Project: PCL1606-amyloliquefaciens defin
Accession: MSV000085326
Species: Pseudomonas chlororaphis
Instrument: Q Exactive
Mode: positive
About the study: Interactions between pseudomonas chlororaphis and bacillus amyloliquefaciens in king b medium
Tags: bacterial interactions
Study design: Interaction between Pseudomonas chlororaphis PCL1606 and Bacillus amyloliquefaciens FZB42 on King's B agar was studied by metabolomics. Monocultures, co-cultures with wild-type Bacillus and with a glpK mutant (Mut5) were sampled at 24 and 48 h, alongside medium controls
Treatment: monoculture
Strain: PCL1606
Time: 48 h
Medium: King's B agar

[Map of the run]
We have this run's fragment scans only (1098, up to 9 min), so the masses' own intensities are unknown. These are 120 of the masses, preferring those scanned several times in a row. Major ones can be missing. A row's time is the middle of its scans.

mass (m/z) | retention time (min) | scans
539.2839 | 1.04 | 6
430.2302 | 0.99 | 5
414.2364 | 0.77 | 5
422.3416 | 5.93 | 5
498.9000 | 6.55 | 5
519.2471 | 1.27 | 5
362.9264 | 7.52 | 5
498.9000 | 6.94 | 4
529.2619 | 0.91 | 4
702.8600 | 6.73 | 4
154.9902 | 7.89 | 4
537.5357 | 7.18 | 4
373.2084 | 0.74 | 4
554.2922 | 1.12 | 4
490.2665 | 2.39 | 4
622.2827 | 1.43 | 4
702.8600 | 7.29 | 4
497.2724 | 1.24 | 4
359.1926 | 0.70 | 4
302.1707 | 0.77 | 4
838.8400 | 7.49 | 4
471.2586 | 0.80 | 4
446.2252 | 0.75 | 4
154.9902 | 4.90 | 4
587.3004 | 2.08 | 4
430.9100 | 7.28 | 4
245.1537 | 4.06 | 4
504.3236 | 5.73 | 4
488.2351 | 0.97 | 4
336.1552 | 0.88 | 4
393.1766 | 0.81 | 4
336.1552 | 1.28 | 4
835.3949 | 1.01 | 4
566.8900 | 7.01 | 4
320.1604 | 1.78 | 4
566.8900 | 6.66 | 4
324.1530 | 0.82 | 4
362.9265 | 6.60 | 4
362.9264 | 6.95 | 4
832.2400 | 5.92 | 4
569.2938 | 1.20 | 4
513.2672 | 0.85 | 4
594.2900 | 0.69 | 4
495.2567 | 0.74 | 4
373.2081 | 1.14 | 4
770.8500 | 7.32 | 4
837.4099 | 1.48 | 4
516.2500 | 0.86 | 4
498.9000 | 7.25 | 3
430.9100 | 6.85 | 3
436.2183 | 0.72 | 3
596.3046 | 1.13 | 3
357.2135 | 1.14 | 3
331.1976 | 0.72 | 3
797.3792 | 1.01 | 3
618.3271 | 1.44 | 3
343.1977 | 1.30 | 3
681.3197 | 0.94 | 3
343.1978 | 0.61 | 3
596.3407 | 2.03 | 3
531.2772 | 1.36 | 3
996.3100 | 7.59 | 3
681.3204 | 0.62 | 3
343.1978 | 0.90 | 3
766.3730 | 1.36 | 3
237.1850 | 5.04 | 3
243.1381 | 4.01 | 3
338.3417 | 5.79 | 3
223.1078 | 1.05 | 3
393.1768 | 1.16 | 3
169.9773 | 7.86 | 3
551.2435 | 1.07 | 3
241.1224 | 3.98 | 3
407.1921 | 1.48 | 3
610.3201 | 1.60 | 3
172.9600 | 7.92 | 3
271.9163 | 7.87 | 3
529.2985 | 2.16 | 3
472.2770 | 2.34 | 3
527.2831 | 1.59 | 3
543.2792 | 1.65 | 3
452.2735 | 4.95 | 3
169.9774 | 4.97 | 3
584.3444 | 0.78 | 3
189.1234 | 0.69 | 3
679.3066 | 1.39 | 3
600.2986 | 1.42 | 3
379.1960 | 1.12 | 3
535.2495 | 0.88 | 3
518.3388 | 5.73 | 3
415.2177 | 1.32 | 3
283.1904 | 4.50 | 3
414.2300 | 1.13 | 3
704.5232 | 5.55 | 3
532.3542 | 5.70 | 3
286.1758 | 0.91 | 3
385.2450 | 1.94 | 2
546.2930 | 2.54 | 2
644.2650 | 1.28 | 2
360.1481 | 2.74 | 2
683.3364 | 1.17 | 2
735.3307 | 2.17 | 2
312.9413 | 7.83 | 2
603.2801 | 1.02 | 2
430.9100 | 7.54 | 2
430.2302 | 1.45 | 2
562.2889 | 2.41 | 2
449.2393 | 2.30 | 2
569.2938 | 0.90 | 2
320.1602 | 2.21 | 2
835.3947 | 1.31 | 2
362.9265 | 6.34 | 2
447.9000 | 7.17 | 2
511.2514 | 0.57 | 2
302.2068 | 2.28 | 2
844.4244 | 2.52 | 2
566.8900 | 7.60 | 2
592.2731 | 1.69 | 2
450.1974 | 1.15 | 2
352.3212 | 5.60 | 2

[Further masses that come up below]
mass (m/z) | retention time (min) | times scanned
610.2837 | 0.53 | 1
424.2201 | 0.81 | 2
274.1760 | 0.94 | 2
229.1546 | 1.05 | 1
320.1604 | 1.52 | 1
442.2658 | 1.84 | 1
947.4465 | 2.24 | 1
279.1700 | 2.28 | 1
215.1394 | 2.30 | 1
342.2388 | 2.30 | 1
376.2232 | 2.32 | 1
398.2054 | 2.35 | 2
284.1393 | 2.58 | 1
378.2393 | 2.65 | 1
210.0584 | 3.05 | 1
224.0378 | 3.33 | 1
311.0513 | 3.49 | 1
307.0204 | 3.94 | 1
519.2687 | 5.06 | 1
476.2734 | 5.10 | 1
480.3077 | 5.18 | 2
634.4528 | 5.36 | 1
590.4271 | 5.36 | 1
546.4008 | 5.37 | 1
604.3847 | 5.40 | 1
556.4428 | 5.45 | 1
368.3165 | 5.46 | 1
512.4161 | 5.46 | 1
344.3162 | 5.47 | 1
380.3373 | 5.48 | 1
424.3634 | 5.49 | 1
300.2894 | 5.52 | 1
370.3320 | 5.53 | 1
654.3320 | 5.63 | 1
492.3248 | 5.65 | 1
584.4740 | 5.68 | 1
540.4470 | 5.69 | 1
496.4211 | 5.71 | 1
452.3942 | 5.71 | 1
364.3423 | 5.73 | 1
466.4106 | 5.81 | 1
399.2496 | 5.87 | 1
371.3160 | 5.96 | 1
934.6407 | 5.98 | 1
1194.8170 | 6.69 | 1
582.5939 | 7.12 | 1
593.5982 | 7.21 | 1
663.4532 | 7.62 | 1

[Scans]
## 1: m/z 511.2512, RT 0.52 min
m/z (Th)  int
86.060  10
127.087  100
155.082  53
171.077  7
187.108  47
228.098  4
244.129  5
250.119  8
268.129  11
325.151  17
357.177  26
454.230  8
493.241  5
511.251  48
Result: Tentatively CC(NC(=O)C1CCCN1C(=O)CNC(=O)C1CC(O)CN1C(=O)C1CCCN1C(=O)CN)C(=O)O or a related isomer (C22H34N6O8, [M+H]+). Confidence 0.62. Likely class: Polypeptides.
Peak assignments: m/z 511.251 C22H35N6O8+ (precursor); m/z 493.241 C22H33N6O7+ loss of H2O; m/z 454.230 C20H32N5O7+ loss of C2H3NO; m/z 357.177 C15H25N4O6+; m/z 325.151 C14H21N4O5+; m/z 268.129 C12H18N3O4+; m/z 250.119 C12H16N3O3+; m/z 244.129 C10H18N3O4+; m/z 187.108 C8H15N2O3+; m/z 171.077 C7H11N2O3+; m/z 155.082 C7H11N2O2+; m/z 127.087 C6H11N2O+; m/z 86.060 C4H8NO+

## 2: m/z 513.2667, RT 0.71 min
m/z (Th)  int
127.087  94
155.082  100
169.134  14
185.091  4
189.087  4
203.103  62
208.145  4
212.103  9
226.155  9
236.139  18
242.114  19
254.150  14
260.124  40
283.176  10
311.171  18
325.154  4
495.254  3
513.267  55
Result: Likely CC(C)C(NC(=O)C1CCCN1C(=O)CN)C(=O)NCC(=O)N1CCCC1C(=O)NC(CO)C(=O)O or a close isomer (C22H36N6O8, [M+H]+). Confidence 0.72.
Peak assignments: m/z 513.267 C22H37N6O8+ (precursor); m/z 260.124 C10H18N3O5+; m/z 254.150 C12H20N3O3+; m/z 242.114 C10H16N3O4+; m/z 236.139 C12H18N3O2+; m/z 226.155 C11H20N3O2+; m/z 212.103 C9H14N3O3+; m/z 203.103 C8H15N2O4+; m/z 169.134 C9H17N2O+; m/z 155.082 C7H11N2O2+; m/z 127.087 C6H11N2O+

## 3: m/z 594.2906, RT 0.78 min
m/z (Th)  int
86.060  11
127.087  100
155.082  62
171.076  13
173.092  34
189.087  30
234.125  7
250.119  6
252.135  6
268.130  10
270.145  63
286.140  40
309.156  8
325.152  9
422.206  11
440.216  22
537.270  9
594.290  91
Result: Tentatively NCC(=O)N1CCCC1C(=O)N1CC(O)CC1C(=O)NCC(=O)N1CCCC1C(=O)N1CC(O)CC1C(=O)NCC=O or a related isomer (C26H39N7O9, [M+H]+). Confidence 0.51.
Peak assignments: m/z 594.290 C26H40N7O9+ (precursor); m/z 537.270 C24H37N6O8+ loss of C2H3NO; m/z 422.206 C24H28N3O4+; m/z 309.156 C14H21N4O4+; m/z 286.140 C12H20N3O5+; m/z 270.145 C12H20N3O4+; m/z 250.119 C12H16N3O3+; m/z 234.125 C12H16N3O2+; m/z 189.087 C7H13N2O4+; m/z 173.092 C7H13N2O3+; m/z 171.076 C7H11N2O3+; m/z 155.082 C7H11N2O2+; m/z 127.087 C6H11N2O+; m/z 86.060 C4H8NO+

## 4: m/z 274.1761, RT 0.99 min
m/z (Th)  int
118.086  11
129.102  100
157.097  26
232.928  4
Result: Tentatively Gly-Val-Val, CC(C)C(NC(=O)C(NC(=O)CN)C(C)C)C(=O)O or a related isomer (C12H23N3O4, [M+H]+). Confidence 0.63.
Peak assignments: m/z 157.097 C7H13N2O2+; m/z 129.102 C6H13N2O+; m/z 118.086 C5H12NO2+

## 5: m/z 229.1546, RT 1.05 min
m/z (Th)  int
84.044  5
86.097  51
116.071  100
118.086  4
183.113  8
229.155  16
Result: Tentatively H-Ile-Pro-OH, CCC(C)C(N)C(=O)N1CCCC1C(=O)O or a related isomer (C11H20N2O3, [M+H]+). Confidence 0.51. Likely class: Carboxylic acids and derivatives.
Structure candidates for C11H20N2O3 [M+H]+, most likely first: H-Ile-Pro-OH, CCC(C)C(N)C(=O)N1CCCC1C(=O)O, p=18%; Leucylproline, CC(C)CC(N)C(=O)N1CCCC1C(=O)O, p=14%; none of these, p=68%
Peak assignments: m/z 229.155 C11H21N2O3+ (precursor); m/z 183.113 C9H15N2O2+ loss of C2H6O; m/z 116.071 C5H10NO2+; m/z 86.097 C5H12N+; m/z 84.044 C4H6NO+

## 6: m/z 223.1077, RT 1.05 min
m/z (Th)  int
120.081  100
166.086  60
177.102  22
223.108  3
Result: Neutral formula C11H14N2O3 ([M+H]+); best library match Glycyl-L-phenylalanine, SMILES c1cccc(CC(NC(=O)CN)C(=O)O)c1. Regioisomers cannot be ruled out by MS2. Belongs to Carboxylic acids and derivatives.
Peak assignments: m/z 223.108 C11H15N2O3+ (precursor); m/z 177.102 C10H13N2O+ loss of CH2O2; m/z 166.086 C9H12NO2+ loss of C2H3NO; m/z 120.081 C8H10N+ phenylalanine immonium

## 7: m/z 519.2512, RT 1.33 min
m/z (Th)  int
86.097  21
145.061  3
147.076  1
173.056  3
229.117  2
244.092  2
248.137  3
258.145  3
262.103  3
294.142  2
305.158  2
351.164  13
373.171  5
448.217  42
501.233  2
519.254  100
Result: Tentatively CC(NC(=O)C1CCCN1C(=O)CNC(=O)C(NC(=O)C1CCCN1C(=O)CN)C(C)C)C(=O)O or a related isomer (C22H36N6O7, [M+Na]+). Another ion of the same compound would help confirm this. Confidence 0.52.
Peak assignments: m/z 519.254 C22H36N6NaO7+ (precursor); m/z 448.217 C19H31N5NaO6+ loss of C3H5NO; m/z 262.103 C9H16N3O6+; m/z 258.145 C11H20N3O4+; m/z 248.137 C11H19N3NaO2+; m/z 244.092 C9H14N3O5+; m/z 173.056 C6H9N2O4+; m/z 145.061 C5H9N2O3+; m/z 86.097 C5H12N+

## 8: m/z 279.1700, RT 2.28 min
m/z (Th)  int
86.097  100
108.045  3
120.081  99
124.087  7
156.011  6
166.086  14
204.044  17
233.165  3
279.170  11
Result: Tentatively H-Leu-Phe-OH, CC(C)CC(N)C(=O)NC(Cc1ccccc1)C(=O)O or a related isomer (C15H22N2O3, [M+H]+). Confidence 0.52. Likely class: Carboxylic acids and derivatives.
Peak assignments: m/z 279.170 C15H23N2O3+ (precursor); m/z 166.086 C9H12NO2+; m/z 120.081 C8H10N+; m/z 86.097 C5H12N+

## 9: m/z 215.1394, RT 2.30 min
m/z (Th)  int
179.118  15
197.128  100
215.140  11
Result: C10H18N2O3, seen as [M+H]+. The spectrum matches Dethiobiotin, CC1NC(=O)NC1CCCCCC(=O)O (MSI level 2).
Peak assignments: m/z 215.140 C10H19N2O3+ (precursor); m/z 197.128 C10H17N2O2+ loss of H2O; m/z 179.118 C10H15N2O+ loss of 2 H2O

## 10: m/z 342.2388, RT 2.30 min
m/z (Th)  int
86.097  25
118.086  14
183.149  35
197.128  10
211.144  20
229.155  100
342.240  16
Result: Level 3: C17H31N3O4 | [M+H]+ | diprotin A or isomer | CCC(C)C(N)C(=O)N1CCCC1C(=O)NC(C(=O)O)C(C)CC. Class: Carboxylic acids and derivatives.
Peak assignments: m/z 342.240 C17H32N3O4+ (precursor); m/z 229.155 C11H21N2O3+; m/z 211.144 C11H19N2O2+; m/z 183.149 C10H19N2O+; m/z 86.097 C5H12N+

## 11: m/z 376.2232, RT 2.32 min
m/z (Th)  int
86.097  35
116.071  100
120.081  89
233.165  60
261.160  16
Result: Tentatively Leu-Phe-Pro, CC(C)CC(N)C(=O)NC(Cc1ccccc1)C(=O)N1CCCC1C(=O)O or a related isomer (C20H29N3O4, [M+H]+). Confidence 0.52. Likely class: Carboxylic acids and derivatives.
Structure candidates for C20H29N3O4 [M+H]+, most likely first: Leu-Phe-Pro, CC(C)CC(N)C(=O)NC(Cc1ccccc1)C(=O)N1CCCC1C(=O)O, p=25%; Ile-Phe-Pro, CCC(C)C(N)C(=O)NC(Cc1ccccc1)C(=O)N1CCCC1C(=O)O, p=9%; Phe-Leu-Pro, CC(C)CC(NC(=O)C(N)Cc1ccccc1)C(=O)N1CCCC1C(=O)O, p=4%; Phe-Ile-Pro, CCC(C)C(NC(=O)C(N)Cc1ccccc1)C(=O)N1CCCC1C(=O)O, p=4%; none of these, p=58%
Peak assignments: m/z 261.160 C15H21N2O2+; m/z 233.165 C14H21N2O+; m/z 120.081 C8H10N+; m/z 116.071 C5H10NO2+; m/z 86.097 C5H12N+

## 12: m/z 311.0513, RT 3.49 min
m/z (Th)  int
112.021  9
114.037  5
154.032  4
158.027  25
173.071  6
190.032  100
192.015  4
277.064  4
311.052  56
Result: [M+H]+ of C13H14N2O3S2, probably O=C(O)C1CSC(C2CSC(c3ccccc3O)=N2)N1. Confidence 0.76. Likely class: Carboxylic acids and derivatives.
Structure candidates for C13H14N2O3S2 [M+H]+, most likely first: O=C(O)C1CSC(C2CSC(c3ccccc3O)=N2)N1, p=76%; none of these, p=24%
Peak assignments: m/z 311.052 C13H15N2O3S2+ (precursor); m/z 277.064 C13H13N2O3S+ loss of H2S; m/z 190.032 C10H8NOS+; m/z 173.071 C10H9N2O+; m/z 158.027 C6H8NO2S+; m/z 114.037 C5H8NS+; m/z 112.021 C5H6NS+

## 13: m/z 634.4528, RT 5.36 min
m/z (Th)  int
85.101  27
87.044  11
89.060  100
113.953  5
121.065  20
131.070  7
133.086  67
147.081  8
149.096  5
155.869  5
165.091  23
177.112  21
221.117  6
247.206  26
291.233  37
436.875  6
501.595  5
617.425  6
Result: Tentative: Nonoxynol-9 (C33H60O10, [M+NH4]+), CCCCCCCCCc1ccc(OCCOCCOCCOCCOCCOCCOCCOCCOCCO)cc1, or a close isomer. Compound class: Benzenoids > Phenol ethers.
Peak assignments: m/z 617.425 C33H61O10+ loss of NH3; m/z 291.233 C19H31O2+; m/z 247.206 C17H27O+; m/z 177.112 C8H17O4+; m/z 165.091 C10H13O2+; m/z 149.096 C10H13O+; m/z 147.081 C10H11O+; m/z 133.086 C6H13O3+; m/z 131.070 C6H11O3+; m/z 121.065 C8H9O+; m/z 89.060 C4H9O2+; m/z 87.044 C4H7O2+; m/z 85.101 C6H13+

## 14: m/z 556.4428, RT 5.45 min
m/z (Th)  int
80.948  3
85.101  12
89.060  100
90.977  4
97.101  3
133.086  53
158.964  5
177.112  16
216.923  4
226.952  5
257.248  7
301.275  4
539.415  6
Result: Tentatively Octaethylene glycol monododecyl ether, CCCCCCCCCCCCOCCOCCOCCOCCOCCOCCOCCOCCO or a related isomer (C28H58O9, [M+NH4]+). Confidence 0.56. Likely class: Organooxygen compounds.
Peak assignments: m/z 539.415 C28H59O9+ loss of NH3; m/z 301.275 C18H37O3+; m/z 257.248 C16H33O2+; m/z 177.112 C8H17O4+; m/z 133.086 C6H13O3+; m/z 89.060 C4H9O2+; m/z 85.101 C6H13+

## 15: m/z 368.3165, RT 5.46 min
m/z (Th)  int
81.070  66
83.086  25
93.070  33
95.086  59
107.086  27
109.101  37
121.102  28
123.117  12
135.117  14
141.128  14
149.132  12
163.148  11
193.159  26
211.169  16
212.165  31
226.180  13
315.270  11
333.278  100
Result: A weak lead: FA 20:1 amide of glycine, C22H41NO3, [M+H]+. Confidence 0.53.
Peak assignments: m/z 333.278 C22H37O2+ loss of H2O + NH3; m/z 226.180 C13H24NO2+; m/z 212.165 C12H22NO2+; m/z 211.169 C13H23O2+; m/z 193.159 C13H21O+; m/z 163.148 C12H19+; m/z 149.132 C11H17+; m/z 141.128 C9H17O+; m/z 135.117 C10H15+; m/z 123.117 C9H15+; m/z 121.102 C9H13+; m/z 109.101 C8H13+; m/z 107.086 C8H11+; m/z 95.086 C7H11+; m/z 93.070 C7H9+; m/z 83.086 C6H11+; m/z 81.070 C6H9+

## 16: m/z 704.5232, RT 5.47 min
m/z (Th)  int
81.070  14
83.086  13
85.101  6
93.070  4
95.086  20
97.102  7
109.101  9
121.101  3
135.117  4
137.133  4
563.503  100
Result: phosphatidylethanolamine; PE 33:1; C38H74NO8P; [M+H]+. Only the total of carbons and double bonds is known.
Peak assignments: m/z 563.503 C36H67O4+; m/z 109.101 C8H13+; m/z 97.102 C7H13+; m/z 95.086 C7H11+; m/z 85.101 C6H13+; m/z 83.086 C6H11+; m/z 81.070 C6H9+

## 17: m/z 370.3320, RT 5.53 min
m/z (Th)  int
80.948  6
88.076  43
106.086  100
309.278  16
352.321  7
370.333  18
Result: [M+H]+ of FA 18:1 amide of diethanolamine, C22H43NO3. Confidence 0.92.
Peak assignments: m/z 370.333 C22H44NO3+ (precursor); m/z 352.321 C22H42NO2+ loss of H2O; m/z 309.278 C20H37O2+ loss of C2H7NO; m/z 106.086 C4H12NO2+; m/z 88.076 C4H10NO+

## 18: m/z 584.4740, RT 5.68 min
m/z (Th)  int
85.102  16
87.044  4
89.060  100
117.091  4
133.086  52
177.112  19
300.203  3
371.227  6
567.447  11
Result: Tentatively CCCCCCCCCCCCCCOCCOCCOCCOCCOCCOCCOCCOCCO or a related isomer (C30H62O9, [M+NH4]+). Confidence 0.64. Likely class: Organooxygen compounds.
Peak assignments: m/z 567.447 C30H63O9+ loss of NH3; m/z 371.227 C16H35O9+; m/z 177.112 C8H17O4+; m/z 133.086 C6H13O3+; m/z 117.091 C6H13O2+; m/z 89.060 C4H9O2+; m/z 87.044 C4H7O2+; m/z 85.102 C6H13+

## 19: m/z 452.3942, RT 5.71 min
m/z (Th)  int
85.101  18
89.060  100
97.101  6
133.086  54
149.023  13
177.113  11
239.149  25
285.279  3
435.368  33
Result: Tentatively CCCCCCCCCCCCCCOCCOCCOCCOCCOCCO or a related isomer (C24H50O6, [M+NH4]+). Confidence 0.54. Likely class: Organooxygen compounds.
Peak assignments: m/z 435.368 C24H51O6+ loss of NH3; m/z 239.149 C10H23O6+; m/z 97.101 C7H13+; m/z 85.101 C6H13+

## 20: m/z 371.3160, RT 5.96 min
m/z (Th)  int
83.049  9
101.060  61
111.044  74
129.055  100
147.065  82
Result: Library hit: Di(2-ethylhexyl) adipate; C22H42O4; [M+H]+; CCCCC(CC)COC(=O)CCCCC(=O)OCC(CC)CCCC.
Peak assignments: m/z 147.065 C6H11O4+; m/z 129.055 C6H9O3+; m/z 111.044 C6H7O2+; m/z 101.060 C5H9O2+; m/z 83.049 C5H7O+

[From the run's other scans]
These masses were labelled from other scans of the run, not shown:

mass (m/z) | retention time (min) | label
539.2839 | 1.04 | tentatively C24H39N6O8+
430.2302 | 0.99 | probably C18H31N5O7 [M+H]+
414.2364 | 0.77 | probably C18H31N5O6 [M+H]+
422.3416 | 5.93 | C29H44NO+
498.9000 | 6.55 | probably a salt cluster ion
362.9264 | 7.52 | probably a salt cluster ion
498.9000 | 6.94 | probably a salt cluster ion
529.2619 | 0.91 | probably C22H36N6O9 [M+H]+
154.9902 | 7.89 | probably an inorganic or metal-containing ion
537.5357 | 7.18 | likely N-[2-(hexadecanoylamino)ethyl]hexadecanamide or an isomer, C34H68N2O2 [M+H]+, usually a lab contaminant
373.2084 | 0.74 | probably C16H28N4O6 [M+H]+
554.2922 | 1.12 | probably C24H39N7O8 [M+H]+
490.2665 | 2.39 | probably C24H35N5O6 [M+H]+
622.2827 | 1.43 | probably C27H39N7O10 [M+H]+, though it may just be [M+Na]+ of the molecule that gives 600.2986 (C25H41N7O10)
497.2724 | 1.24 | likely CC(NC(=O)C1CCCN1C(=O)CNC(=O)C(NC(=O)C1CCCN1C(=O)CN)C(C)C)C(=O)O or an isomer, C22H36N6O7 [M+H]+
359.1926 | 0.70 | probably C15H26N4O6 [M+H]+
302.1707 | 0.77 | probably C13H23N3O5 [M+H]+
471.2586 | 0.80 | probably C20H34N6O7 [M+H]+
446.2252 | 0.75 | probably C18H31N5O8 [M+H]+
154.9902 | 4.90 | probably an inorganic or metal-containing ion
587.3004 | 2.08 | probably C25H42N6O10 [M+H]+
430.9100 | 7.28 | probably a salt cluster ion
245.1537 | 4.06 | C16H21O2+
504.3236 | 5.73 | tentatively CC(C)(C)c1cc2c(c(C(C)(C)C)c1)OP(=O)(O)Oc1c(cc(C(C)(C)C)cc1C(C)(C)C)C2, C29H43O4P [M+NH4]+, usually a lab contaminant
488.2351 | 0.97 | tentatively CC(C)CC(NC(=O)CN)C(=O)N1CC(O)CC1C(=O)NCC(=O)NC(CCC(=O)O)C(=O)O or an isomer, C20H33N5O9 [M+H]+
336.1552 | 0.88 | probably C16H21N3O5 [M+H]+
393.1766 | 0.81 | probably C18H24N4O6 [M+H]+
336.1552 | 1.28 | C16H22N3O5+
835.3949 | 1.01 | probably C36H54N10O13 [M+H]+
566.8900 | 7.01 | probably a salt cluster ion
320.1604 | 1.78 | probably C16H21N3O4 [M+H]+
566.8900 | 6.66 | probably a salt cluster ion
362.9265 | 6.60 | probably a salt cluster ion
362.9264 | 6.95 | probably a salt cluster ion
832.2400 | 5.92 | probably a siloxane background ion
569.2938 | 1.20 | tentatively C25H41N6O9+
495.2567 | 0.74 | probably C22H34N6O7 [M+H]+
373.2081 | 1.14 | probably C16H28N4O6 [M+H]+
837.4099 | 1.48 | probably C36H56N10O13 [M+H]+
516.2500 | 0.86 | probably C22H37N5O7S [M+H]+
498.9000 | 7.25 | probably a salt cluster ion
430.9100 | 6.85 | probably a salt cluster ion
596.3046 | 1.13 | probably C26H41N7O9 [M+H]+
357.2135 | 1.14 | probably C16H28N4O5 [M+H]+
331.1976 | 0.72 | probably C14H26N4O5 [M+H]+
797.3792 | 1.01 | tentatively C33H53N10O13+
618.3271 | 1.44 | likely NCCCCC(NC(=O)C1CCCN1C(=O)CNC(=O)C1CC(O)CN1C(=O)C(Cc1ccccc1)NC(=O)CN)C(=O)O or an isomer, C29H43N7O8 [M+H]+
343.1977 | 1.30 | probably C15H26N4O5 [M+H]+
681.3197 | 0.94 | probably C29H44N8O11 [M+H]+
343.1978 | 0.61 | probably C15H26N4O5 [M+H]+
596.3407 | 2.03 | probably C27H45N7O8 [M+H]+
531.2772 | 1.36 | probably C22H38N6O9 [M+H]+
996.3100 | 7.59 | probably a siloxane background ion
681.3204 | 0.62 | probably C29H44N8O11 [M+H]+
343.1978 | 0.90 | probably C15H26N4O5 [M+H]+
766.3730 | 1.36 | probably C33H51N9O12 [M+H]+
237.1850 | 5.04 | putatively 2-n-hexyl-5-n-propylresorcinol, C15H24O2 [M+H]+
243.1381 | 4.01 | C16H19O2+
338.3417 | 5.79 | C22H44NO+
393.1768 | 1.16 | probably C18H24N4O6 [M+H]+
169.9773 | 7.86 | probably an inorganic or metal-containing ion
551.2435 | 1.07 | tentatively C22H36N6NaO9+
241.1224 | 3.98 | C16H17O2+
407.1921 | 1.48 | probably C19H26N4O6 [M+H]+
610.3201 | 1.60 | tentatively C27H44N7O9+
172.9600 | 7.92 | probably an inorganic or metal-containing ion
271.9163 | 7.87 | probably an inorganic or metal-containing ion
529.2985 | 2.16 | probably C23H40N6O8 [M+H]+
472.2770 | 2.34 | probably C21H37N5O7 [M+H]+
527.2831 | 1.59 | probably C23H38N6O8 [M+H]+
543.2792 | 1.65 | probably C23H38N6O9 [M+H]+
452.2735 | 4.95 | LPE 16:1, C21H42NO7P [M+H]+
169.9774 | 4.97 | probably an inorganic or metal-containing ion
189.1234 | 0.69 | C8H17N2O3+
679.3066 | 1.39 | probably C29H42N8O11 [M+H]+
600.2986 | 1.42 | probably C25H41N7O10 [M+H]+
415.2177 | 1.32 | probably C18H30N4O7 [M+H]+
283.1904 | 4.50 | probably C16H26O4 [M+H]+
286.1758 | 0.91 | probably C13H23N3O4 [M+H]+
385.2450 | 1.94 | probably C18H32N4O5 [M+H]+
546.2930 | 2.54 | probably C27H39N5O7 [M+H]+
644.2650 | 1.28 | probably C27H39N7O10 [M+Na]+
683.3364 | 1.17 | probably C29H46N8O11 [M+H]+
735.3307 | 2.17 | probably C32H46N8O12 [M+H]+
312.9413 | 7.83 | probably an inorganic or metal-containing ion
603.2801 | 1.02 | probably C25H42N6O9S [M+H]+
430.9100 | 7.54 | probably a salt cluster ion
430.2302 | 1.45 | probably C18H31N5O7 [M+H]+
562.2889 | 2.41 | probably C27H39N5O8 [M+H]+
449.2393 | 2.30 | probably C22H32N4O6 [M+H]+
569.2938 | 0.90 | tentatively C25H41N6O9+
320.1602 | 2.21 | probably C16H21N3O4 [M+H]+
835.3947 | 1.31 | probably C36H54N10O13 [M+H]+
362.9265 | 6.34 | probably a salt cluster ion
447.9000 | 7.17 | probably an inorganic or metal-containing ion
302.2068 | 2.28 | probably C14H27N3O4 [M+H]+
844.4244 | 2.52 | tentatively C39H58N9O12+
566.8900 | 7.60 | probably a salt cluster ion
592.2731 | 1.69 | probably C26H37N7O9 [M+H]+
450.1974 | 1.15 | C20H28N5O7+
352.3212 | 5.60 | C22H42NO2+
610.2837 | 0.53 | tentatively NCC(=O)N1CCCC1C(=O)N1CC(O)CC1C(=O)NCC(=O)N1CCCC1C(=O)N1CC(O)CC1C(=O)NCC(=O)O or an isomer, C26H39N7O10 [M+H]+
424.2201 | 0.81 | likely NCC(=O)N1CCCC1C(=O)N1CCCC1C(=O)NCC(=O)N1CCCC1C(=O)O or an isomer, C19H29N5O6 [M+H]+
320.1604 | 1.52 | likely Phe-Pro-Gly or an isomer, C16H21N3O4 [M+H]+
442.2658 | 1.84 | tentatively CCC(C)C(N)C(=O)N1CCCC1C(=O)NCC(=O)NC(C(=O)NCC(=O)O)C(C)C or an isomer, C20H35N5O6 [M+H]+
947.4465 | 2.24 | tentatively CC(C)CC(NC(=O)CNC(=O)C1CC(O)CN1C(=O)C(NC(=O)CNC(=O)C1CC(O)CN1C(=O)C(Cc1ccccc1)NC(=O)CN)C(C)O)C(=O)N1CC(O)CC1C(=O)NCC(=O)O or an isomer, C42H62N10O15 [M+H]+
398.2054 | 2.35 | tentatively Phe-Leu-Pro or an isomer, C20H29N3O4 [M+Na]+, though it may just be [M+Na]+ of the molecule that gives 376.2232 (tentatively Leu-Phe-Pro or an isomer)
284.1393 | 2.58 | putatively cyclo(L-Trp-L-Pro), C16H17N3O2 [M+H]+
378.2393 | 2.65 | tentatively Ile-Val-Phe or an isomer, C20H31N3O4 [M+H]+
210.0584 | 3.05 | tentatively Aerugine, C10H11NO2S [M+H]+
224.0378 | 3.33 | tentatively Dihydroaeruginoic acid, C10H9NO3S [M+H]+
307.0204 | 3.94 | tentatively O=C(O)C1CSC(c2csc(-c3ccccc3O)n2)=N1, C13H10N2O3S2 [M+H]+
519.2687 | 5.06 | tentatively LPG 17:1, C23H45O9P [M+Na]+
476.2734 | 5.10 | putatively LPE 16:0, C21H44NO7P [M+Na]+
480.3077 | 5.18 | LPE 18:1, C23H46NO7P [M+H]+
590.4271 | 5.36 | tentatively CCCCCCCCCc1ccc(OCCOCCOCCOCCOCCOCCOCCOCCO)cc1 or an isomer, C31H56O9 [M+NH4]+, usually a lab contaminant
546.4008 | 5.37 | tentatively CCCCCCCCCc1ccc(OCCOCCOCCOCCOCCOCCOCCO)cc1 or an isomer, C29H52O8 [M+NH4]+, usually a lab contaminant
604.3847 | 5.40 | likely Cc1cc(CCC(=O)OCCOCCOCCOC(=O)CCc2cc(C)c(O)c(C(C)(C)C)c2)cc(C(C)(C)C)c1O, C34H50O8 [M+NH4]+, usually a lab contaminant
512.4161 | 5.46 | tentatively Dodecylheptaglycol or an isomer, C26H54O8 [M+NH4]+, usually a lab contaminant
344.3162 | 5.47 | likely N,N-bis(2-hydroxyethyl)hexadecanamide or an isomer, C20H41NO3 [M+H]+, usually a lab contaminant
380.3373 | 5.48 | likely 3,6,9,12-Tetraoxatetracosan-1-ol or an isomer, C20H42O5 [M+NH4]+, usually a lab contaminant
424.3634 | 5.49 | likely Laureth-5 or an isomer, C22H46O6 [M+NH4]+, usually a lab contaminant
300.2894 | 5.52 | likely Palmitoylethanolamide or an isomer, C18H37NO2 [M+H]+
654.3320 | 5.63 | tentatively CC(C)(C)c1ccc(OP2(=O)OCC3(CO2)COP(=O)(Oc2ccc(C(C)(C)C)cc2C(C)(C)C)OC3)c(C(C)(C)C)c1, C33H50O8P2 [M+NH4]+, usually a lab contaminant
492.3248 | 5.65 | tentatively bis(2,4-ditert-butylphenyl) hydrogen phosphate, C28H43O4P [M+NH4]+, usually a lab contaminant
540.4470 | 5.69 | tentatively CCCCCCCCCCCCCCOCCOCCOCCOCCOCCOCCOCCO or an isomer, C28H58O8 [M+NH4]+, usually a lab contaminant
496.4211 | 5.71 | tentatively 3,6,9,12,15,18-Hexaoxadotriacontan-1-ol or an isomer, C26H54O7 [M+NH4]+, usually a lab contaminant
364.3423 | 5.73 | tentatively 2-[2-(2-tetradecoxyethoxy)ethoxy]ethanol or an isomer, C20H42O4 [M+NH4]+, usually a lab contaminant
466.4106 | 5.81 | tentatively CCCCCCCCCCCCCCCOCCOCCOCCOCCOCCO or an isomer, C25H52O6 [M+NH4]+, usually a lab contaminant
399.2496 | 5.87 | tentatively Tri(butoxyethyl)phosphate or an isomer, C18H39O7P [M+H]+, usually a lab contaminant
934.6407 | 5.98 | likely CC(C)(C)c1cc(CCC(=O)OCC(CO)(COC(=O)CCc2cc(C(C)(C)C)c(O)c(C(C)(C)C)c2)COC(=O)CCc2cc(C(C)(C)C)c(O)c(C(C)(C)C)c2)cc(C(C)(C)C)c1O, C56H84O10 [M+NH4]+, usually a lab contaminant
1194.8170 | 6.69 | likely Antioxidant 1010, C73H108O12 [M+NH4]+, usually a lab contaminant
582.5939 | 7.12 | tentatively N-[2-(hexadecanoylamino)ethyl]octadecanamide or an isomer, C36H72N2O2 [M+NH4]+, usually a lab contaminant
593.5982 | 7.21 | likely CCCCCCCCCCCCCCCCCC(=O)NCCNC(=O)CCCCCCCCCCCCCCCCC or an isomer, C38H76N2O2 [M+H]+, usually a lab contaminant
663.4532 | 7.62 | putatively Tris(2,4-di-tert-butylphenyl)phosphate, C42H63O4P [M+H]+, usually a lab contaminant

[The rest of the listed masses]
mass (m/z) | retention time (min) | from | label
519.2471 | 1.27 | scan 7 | tentatively CC(NC(=O)C1CCCN1C(=O)CNC(=O)C(NC(=O)C1CCCN1C(=O)CN)C(C)C)C(=O)O or an isomer, C22H36N6O7 [M+Na]+
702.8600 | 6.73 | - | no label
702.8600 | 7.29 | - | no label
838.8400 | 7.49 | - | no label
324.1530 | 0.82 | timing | probably [M+Na]+ of the molecule that gives 302.1707 (C13H23N3O5)
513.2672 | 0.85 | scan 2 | likely CC(C)C(NC(=O)C1CCCN1C(=O)CN)C(=O)NCC(=O)N1CCCC1C(=O)NC(CO)C(=O)O or an isomer, C22H36N6O8 [M+H]+
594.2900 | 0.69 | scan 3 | tentatively NCC(=O)N1CCCC1C(=O)N1CC(O)CC1C(=O)NCC(=O)N1CCCC1C(=O)N1CC(O)CC1C(=O)NCC=O or an isomer, C26H39N7O9 [M+H]+
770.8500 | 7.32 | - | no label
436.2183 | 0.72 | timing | probably [M+Na]+ of the molecule that gives 414.2364 (C18H31N5O6)
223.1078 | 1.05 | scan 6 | putatively Glycyl-L-phenylalanine, C11H14N2O3 [M+H]+
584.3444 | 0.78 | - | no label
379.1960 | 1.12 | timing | probably [M+Na]+ of the molecule that gives 357.2135 (C16H28N4O5)
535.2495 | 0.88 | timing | probably [M+Na]+ of the molecule that gives 513.2672 (C22H36N6O8)
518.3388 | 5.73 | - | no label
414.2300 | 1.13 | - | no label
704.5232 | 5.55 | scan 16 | PE 33:1, C38H74NO8P [M+H]+
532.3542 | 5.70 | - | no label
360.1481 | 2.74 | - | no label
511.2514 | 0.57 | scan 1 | tentatively CC(NC(=O)C1CCCN1C(=O)CNC(=O)C1CC(O)CN1C(=O)C1CCCN1C(=O)CN)C(=O)O or an isomer, C22H34N6O8 [M+H]+
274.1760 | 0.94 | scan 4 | tentatively Gly-Val-Val or an isomer, C12H23N3O4 [M+H]+
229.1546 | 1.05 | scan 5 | tentatively H-Ile-Pro-OH or an isomer, C11H20N2O3 [M+H]+
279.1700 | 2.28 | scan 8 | tentatively H-Leu-Phe-OH or an isomer, C15H22N2O3 [M+H]+
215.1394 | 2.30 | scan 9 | putatively Dethiobiotin, C10H18N2O3 [M+H]+
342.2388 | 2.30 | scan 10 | tentatively diprotin A or an isomer, C17H31N3O4 [M+H]+
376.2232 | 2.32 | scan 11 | tentatively Leu-Phe-Pro or an isomer, C20H29N3O4 [M+H]+
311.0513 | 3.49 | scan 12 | likely O=C(O)C1CSC(C2CSC(c3ccccc3O)=N2)N1, C13H14N2O3S2 [M+H]+
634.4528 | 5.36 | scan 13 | tentatively Nonoxynol-9 or an isomer, C33H60O10 [M+NH4]+, usually a lab contaminant
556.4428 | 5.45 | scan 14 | tentatively Octaethylene glycol monododecyl ether or an isomer, C28H58O9 [M+NH4]+, usually a lab contaminant
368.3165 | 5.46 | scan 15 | tentatively FA 20:1 amide of glycine, C22H41NO3 [M+H]+
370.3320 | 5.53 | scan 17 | FA 18:1 amide of diethanolamine, C22H43NO3 [M+H]+, usually a lab contaminant
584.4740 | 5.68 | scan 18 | tentatively CCCCCCCCCCCCCCOCCOCCOCCOCCOCCOCCOCCOCCO or an isomer, C30H62O9 [M+NH4]+, usually a lab contaminant
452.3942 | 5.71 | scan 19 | tentatively CCCCCCCCCCCCCCOCCOCCOCCOCCOCCO or an isomer, C24H50O6 [M+NH4]+, usually a lab contaminant
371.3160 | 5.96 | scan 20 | putatively Di(2-ethylhexyl) adipate, C22H42O4 [M+H]+, usually a lab contaminant

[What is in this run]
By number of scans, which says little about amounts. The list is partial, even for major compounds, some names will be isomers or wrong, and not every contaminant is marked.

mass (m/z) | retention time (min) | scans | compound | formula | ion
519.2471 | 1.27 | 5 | tentatively CC(NC(=O)C1CCCN1C(=O)CNC(=O)C(NC(=O)C1CCCN1C(=O)CN)C(C)C)C(=O)O or an isomer | C22H36N6O7 | [M+Na]+
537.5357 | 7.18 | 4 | likely N-[2-(hexadecanoylamino)ethyl]hexadecanamide or an isomer, usually a lab contaminant | C34H68N2O2 | [M+H]+
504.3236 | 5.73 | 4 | tentatively CC(C)(C)c1cc2c(c(C(C)(C)C)c1)OP(=O)(O)Oc1c(cc(C(C)(C)C)cc1C(C)(C)C)C2, usually a lab contaminant | C29H43O4P | [M+NH4]+
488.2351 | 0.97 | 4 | tentatively CC(C)CC(NC(=O)CN)C(=O)N1CC(O)CC1C(=O)NCC(=O)NC(CCC(=O)O)C(=O)O or an isomer | C20H33N5O9 | [M+H]+
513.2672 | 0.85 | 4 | likely CC(C)C(NC(=O)C1CCCN1C(=O)CN)C(=O)NCC(=O)N1CCCC1C(=O)NC(CO)C(=O)O or an isomer | C22H36N6O8 | [M+H]+
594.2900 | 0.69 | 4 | tentatively NCC(=O)N1CCCC1C(=O)N1CC(O)CC1C(=O)NCC(=O)N1CCCC1C(=O)N1CC(O)CC1C(=O)NCC=O or an isomer | C26H39N7O9 | [M+H]+
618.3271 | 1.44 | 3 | likely NCCCCC(NC(=O)C1CCCN1C(=O)CNC(=O)C1CC(O)CN1C(=O)C(Cc1ccccc1)NC(=O)CN)C(=O)O or an isomer | C29H43N7O8 | [M+H]+
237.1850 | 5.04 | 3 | putatively 2-n-hexyl-5-n-propylresorcinol | C15H24O2 | [M+H]+
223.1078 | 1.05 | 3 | putatively Glycyl-L-phenylalanine | C11H14N2O3 | [M+H]+
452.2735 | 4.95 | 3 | LPE 16:1 | C21H42NO7P | [M+H]+
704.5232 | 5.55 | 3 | PE 33:1 | C38H74NO8P | [M+H]+
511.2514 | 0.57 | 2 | tentatively CC(NC(=O)C1CCCN1C(=O)CNC(=O)C1CC(O)CN1C(=O)C1CCCN1C(=O)CN)C(=O)O or an isomer | C22H34N6O8 | [M+H]+
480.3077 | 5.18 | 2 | LPE 18:1 | C23H46NO7P | [M+H]+
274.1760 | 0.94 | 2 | tentatively Gly-Val-Val or an isomer | C12H23N3O4 | [M+H]+
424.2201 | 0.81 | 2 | likely NCC(=O)N1CCCC1C(=O)N1CCCC1C(=O)NCC(=O)N1CCCC1C(=O)O or an isomer | C19H29N5O6 | [M+H]+
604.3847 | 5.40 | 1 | likely Cc1cc(CCC(=O)OCCOCCOCCOC(=O)CCc2cc(C)c(O)c(C(C)(C)C)c2)cc(C(C)(C)C)c1O, usually a lab contaminant | C34H50O8 | [M+NH4]+
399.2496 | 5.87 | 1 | tentatively Tri(butoxyethyl)phosphate or an isomer, usually a lab contaminant | C18H39O7P | [M+H]+
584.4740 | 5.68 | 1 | tentatively CCCCCCCCCCCCCCOCCOCCOCCOCCOCCOCCOCCOCCO or an isomer, usually a lab contaminant | C30H62O9 | [M+NH4]+
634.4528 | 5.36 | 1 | tentatively Nonoxynol-9 or an isomer, usually a lab contaminant | C33H60O10 | [M+NH4]+
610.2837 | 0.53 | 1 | tentatively NCC(=O)N1CCCC1C(=O)N1CC(O)CC1C(=O)NCC(=O)N1CCCC1C(=O)N1CC(O)CC1C(=O)NCC(=O)O or an isomer | C26H39N7O10 | [M+H]+
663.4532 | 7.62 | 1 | putatively Tris(2,4-di-tert-butylphenyl)phosphate, usually a lab contaminant | C42H63O4P | [M+H]+
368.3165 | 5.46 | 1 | tentatively FA 20:1 amide of glycine | C22H41NO3 | [M+H]+
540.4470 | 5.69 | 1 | tentatively CCCCCCCCCCCCCCOCCOCCOCCOCCOCCOCCOCCO or an isomer, usually a lab contaminant | C28H58O8 | [M+NH4]+
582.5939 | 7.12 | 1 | tentatively N-[2-(hexadecanoylamino)ethyl]octadecanamide or an isomer, usually a lab contaminant | C36H72N2O2 | [M+NH4]+
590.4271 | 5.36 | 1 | tentatively CCCCCCCCCc1ccc(OCCOCCOCCOCCOCCOCCOCCOCCO)cc1 or an isomer, usually a lab contaminant | C31H56O9 | [M+NH4]+
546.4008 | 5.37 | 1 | tentatively CCCCCCCCCc1ccc(OCCOCCOCCOCCOCCOCCOCCO)cc1 or an isomer, usually a lab contaminant | C29H52O8 | [M+NH4]+
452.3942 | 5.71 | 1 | tentatively CCCCCCCCCCCCCCOCCOCCOCCOCCOCCO or an isomer, usually a lab contaminant | C24H50O6 | [M+NH4]+
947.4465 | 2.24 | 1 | tentatively CC(C)CC(NC(=O)CNC(=O)C1CC(O)CN1C(=O)C(NC(=O)CNC(=O)C1CC(O)CN1C(=O)C(Cc1ccccc1)NC(=O)CN)C(C)O)C(=O)N1CC(O)CC1C(=O)NCC(=O)O or an isomer | C42H62N10O15 | [M+H]+
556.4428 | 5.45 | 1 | tentatively Octaethylene glycol monododecyl ether or an isomer, usually a lab contaminant | C28H58O9 | [M+NH4]+
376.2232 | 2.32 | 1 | tentatively Leu-Phe-Pro or an isomer | C20H29N3O4 | [M+H]+
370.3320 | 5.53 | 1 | FA 18:1 amide of diethanolamine, usually a lab contaminant | C22H43NO3 | [M+H]+
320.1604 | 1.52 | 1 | likely Phe-Pro-Gly or an isomer | C16H21N3O4 | [M+H]+
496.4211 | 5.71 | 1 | tentatively 3,6,9,12,15,18-Hexaoxadotriacontan-1-ol or an isomer, usually a lab contaminant | C26H54O7 | [M+NH4]+
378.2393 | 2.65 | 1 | tentatively Ile-Val-Phe or an isomer | C20H31N3O4 | [M+H]+
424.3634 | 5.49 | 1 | likely Laureth-5 or an isomer, usually a lab contaminant | C22H46O6 | [M+NH4]+
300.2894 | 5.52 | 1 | likely Palmitoylethanolamide or an isomer | C18H37NO2 | [M+H]+
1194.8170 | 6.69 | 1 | likely Antioxidant 1010, usually a lab contaminant | C73H108O12 | [M+NH4]+
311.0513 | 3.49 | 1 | likely O=C(O)C1CSC(C2CSC(c3ccccc3O)=N2)N1 | C13H14N2O3S2 | [M+H]+
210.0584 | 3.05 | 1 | tentatively Aerugine | C10H11NO2S | [M+H]+
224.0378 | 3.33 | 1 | tentatively Dihydroaeruginoic acid | C10H9NO3S | [M+H]+
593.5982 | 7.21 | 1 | likely CCCCCCCCCCCCCCCCCC(=O)NCCNC(=O)CCCCCCCCCCCCCCCCC or an isomer, usually a lab contaminant | C38H76N2O2 | [M+H]+
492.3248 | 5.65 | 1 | tentatively bis(2,4-ditert-butylphenyl) hydrogen phosphate, usually a lab contaminant | C28H43O4P | [M+NH4]+
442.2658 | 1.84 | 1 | tentatively CCC(C)C(N)C(=O)N1CCCC1C(=O)NCC(=O)NC(C(=O)NCC(=O)O)C(C)C or an isomer | C20H35N5O6 | [M+H]+
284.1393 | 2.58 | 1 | putatively cyclo(L-Trp-L-Pro) | C16H17N3O2 | [M+H]+
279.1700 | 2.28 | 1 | tentatively H-Leu-Phe-OH or an isomer | C15H22N2O3 | [M+H]+
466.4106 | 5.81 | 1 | tentatively CCCCCCCCCCCCCCCOCCOCCOCCOCCOCCO or an isomer, usually a lab contaminant | C25H52O6 | [M+NH4]+
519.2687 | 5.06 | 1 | tentatively LPG 17:1 | C23H45O9P | [M+Na]+
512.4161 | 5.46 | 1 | tentatively Dodecylheptaglycol or an isomer, usually a lab contaminant | C26H54O8 | [M+NH4]+
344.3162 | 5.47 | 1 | likely N,N-bis(2-hydroxyethyl)hexadecanamide or an isomer, usually a lab contaminant | C20H41NO3 | [M+H]+
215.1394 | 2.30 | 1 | putatively Dethiobiotin | C10H18N2O3 | [M+H]+
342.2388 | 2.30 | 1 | tentatively diprotin A or an isomer | C17H31N3O4 | [M+H]+
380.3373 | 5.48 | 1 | likely 3,6,9,12-Tetraoxatetracosan-1-ol or an isomer, usually a lab contaminant | C20H42O5 | [M+NH4]+
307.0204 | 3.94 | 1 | tentatively O=C(O)C1CSC(c2csc(-c3ccccc3O)n2)=N1 | C13H10N2O3S2 | [M+H]+
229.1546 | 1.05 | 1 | tentatively H-Ile-Pro-OH or an isomer | C11H20N2O3 | [M+H]+
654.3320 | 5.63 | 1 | tentatively CC(C)(C)c1ccc(OP2(=O)OCC3(CO2)COP(=O)(Oc2ccc(C(C)(C)C)cc2C(C)(C)C)OC3)c(C(C)(C)C)c1, usually a lab contaminant | C33H50O8P2 | [M+NH4]+
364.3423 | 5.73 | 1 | tentatively 2-[2-(2-tetradecoxyethoxy)ethoxy]ethanol or an isomer, usually a lab contaminant | C20H42O4 | [M+NH4]+
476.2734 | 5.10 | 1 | putatively LPE 16:0 | C21H44NO7P | [M+Na]+
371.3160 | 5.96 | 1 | putatively Di(2-ethylhexyl) adipate, usually a lab contaminant | C22H42O4 | [M+H]+
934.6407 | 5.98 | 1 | likely CC(C)(C)c1cc(CCC(=O)OCC(CO)(COC(=O)CCc2cc(C(C)(C)C)c(O)c(C(C)(C)C)c2)COC(=O)CCc2cc(C(C)(C)C)c(O)c(C(C)(C)C)c2)cc(C(C)(C)C)c1O, usually a lab contaminant | C56H84O10 | [M+NH4]+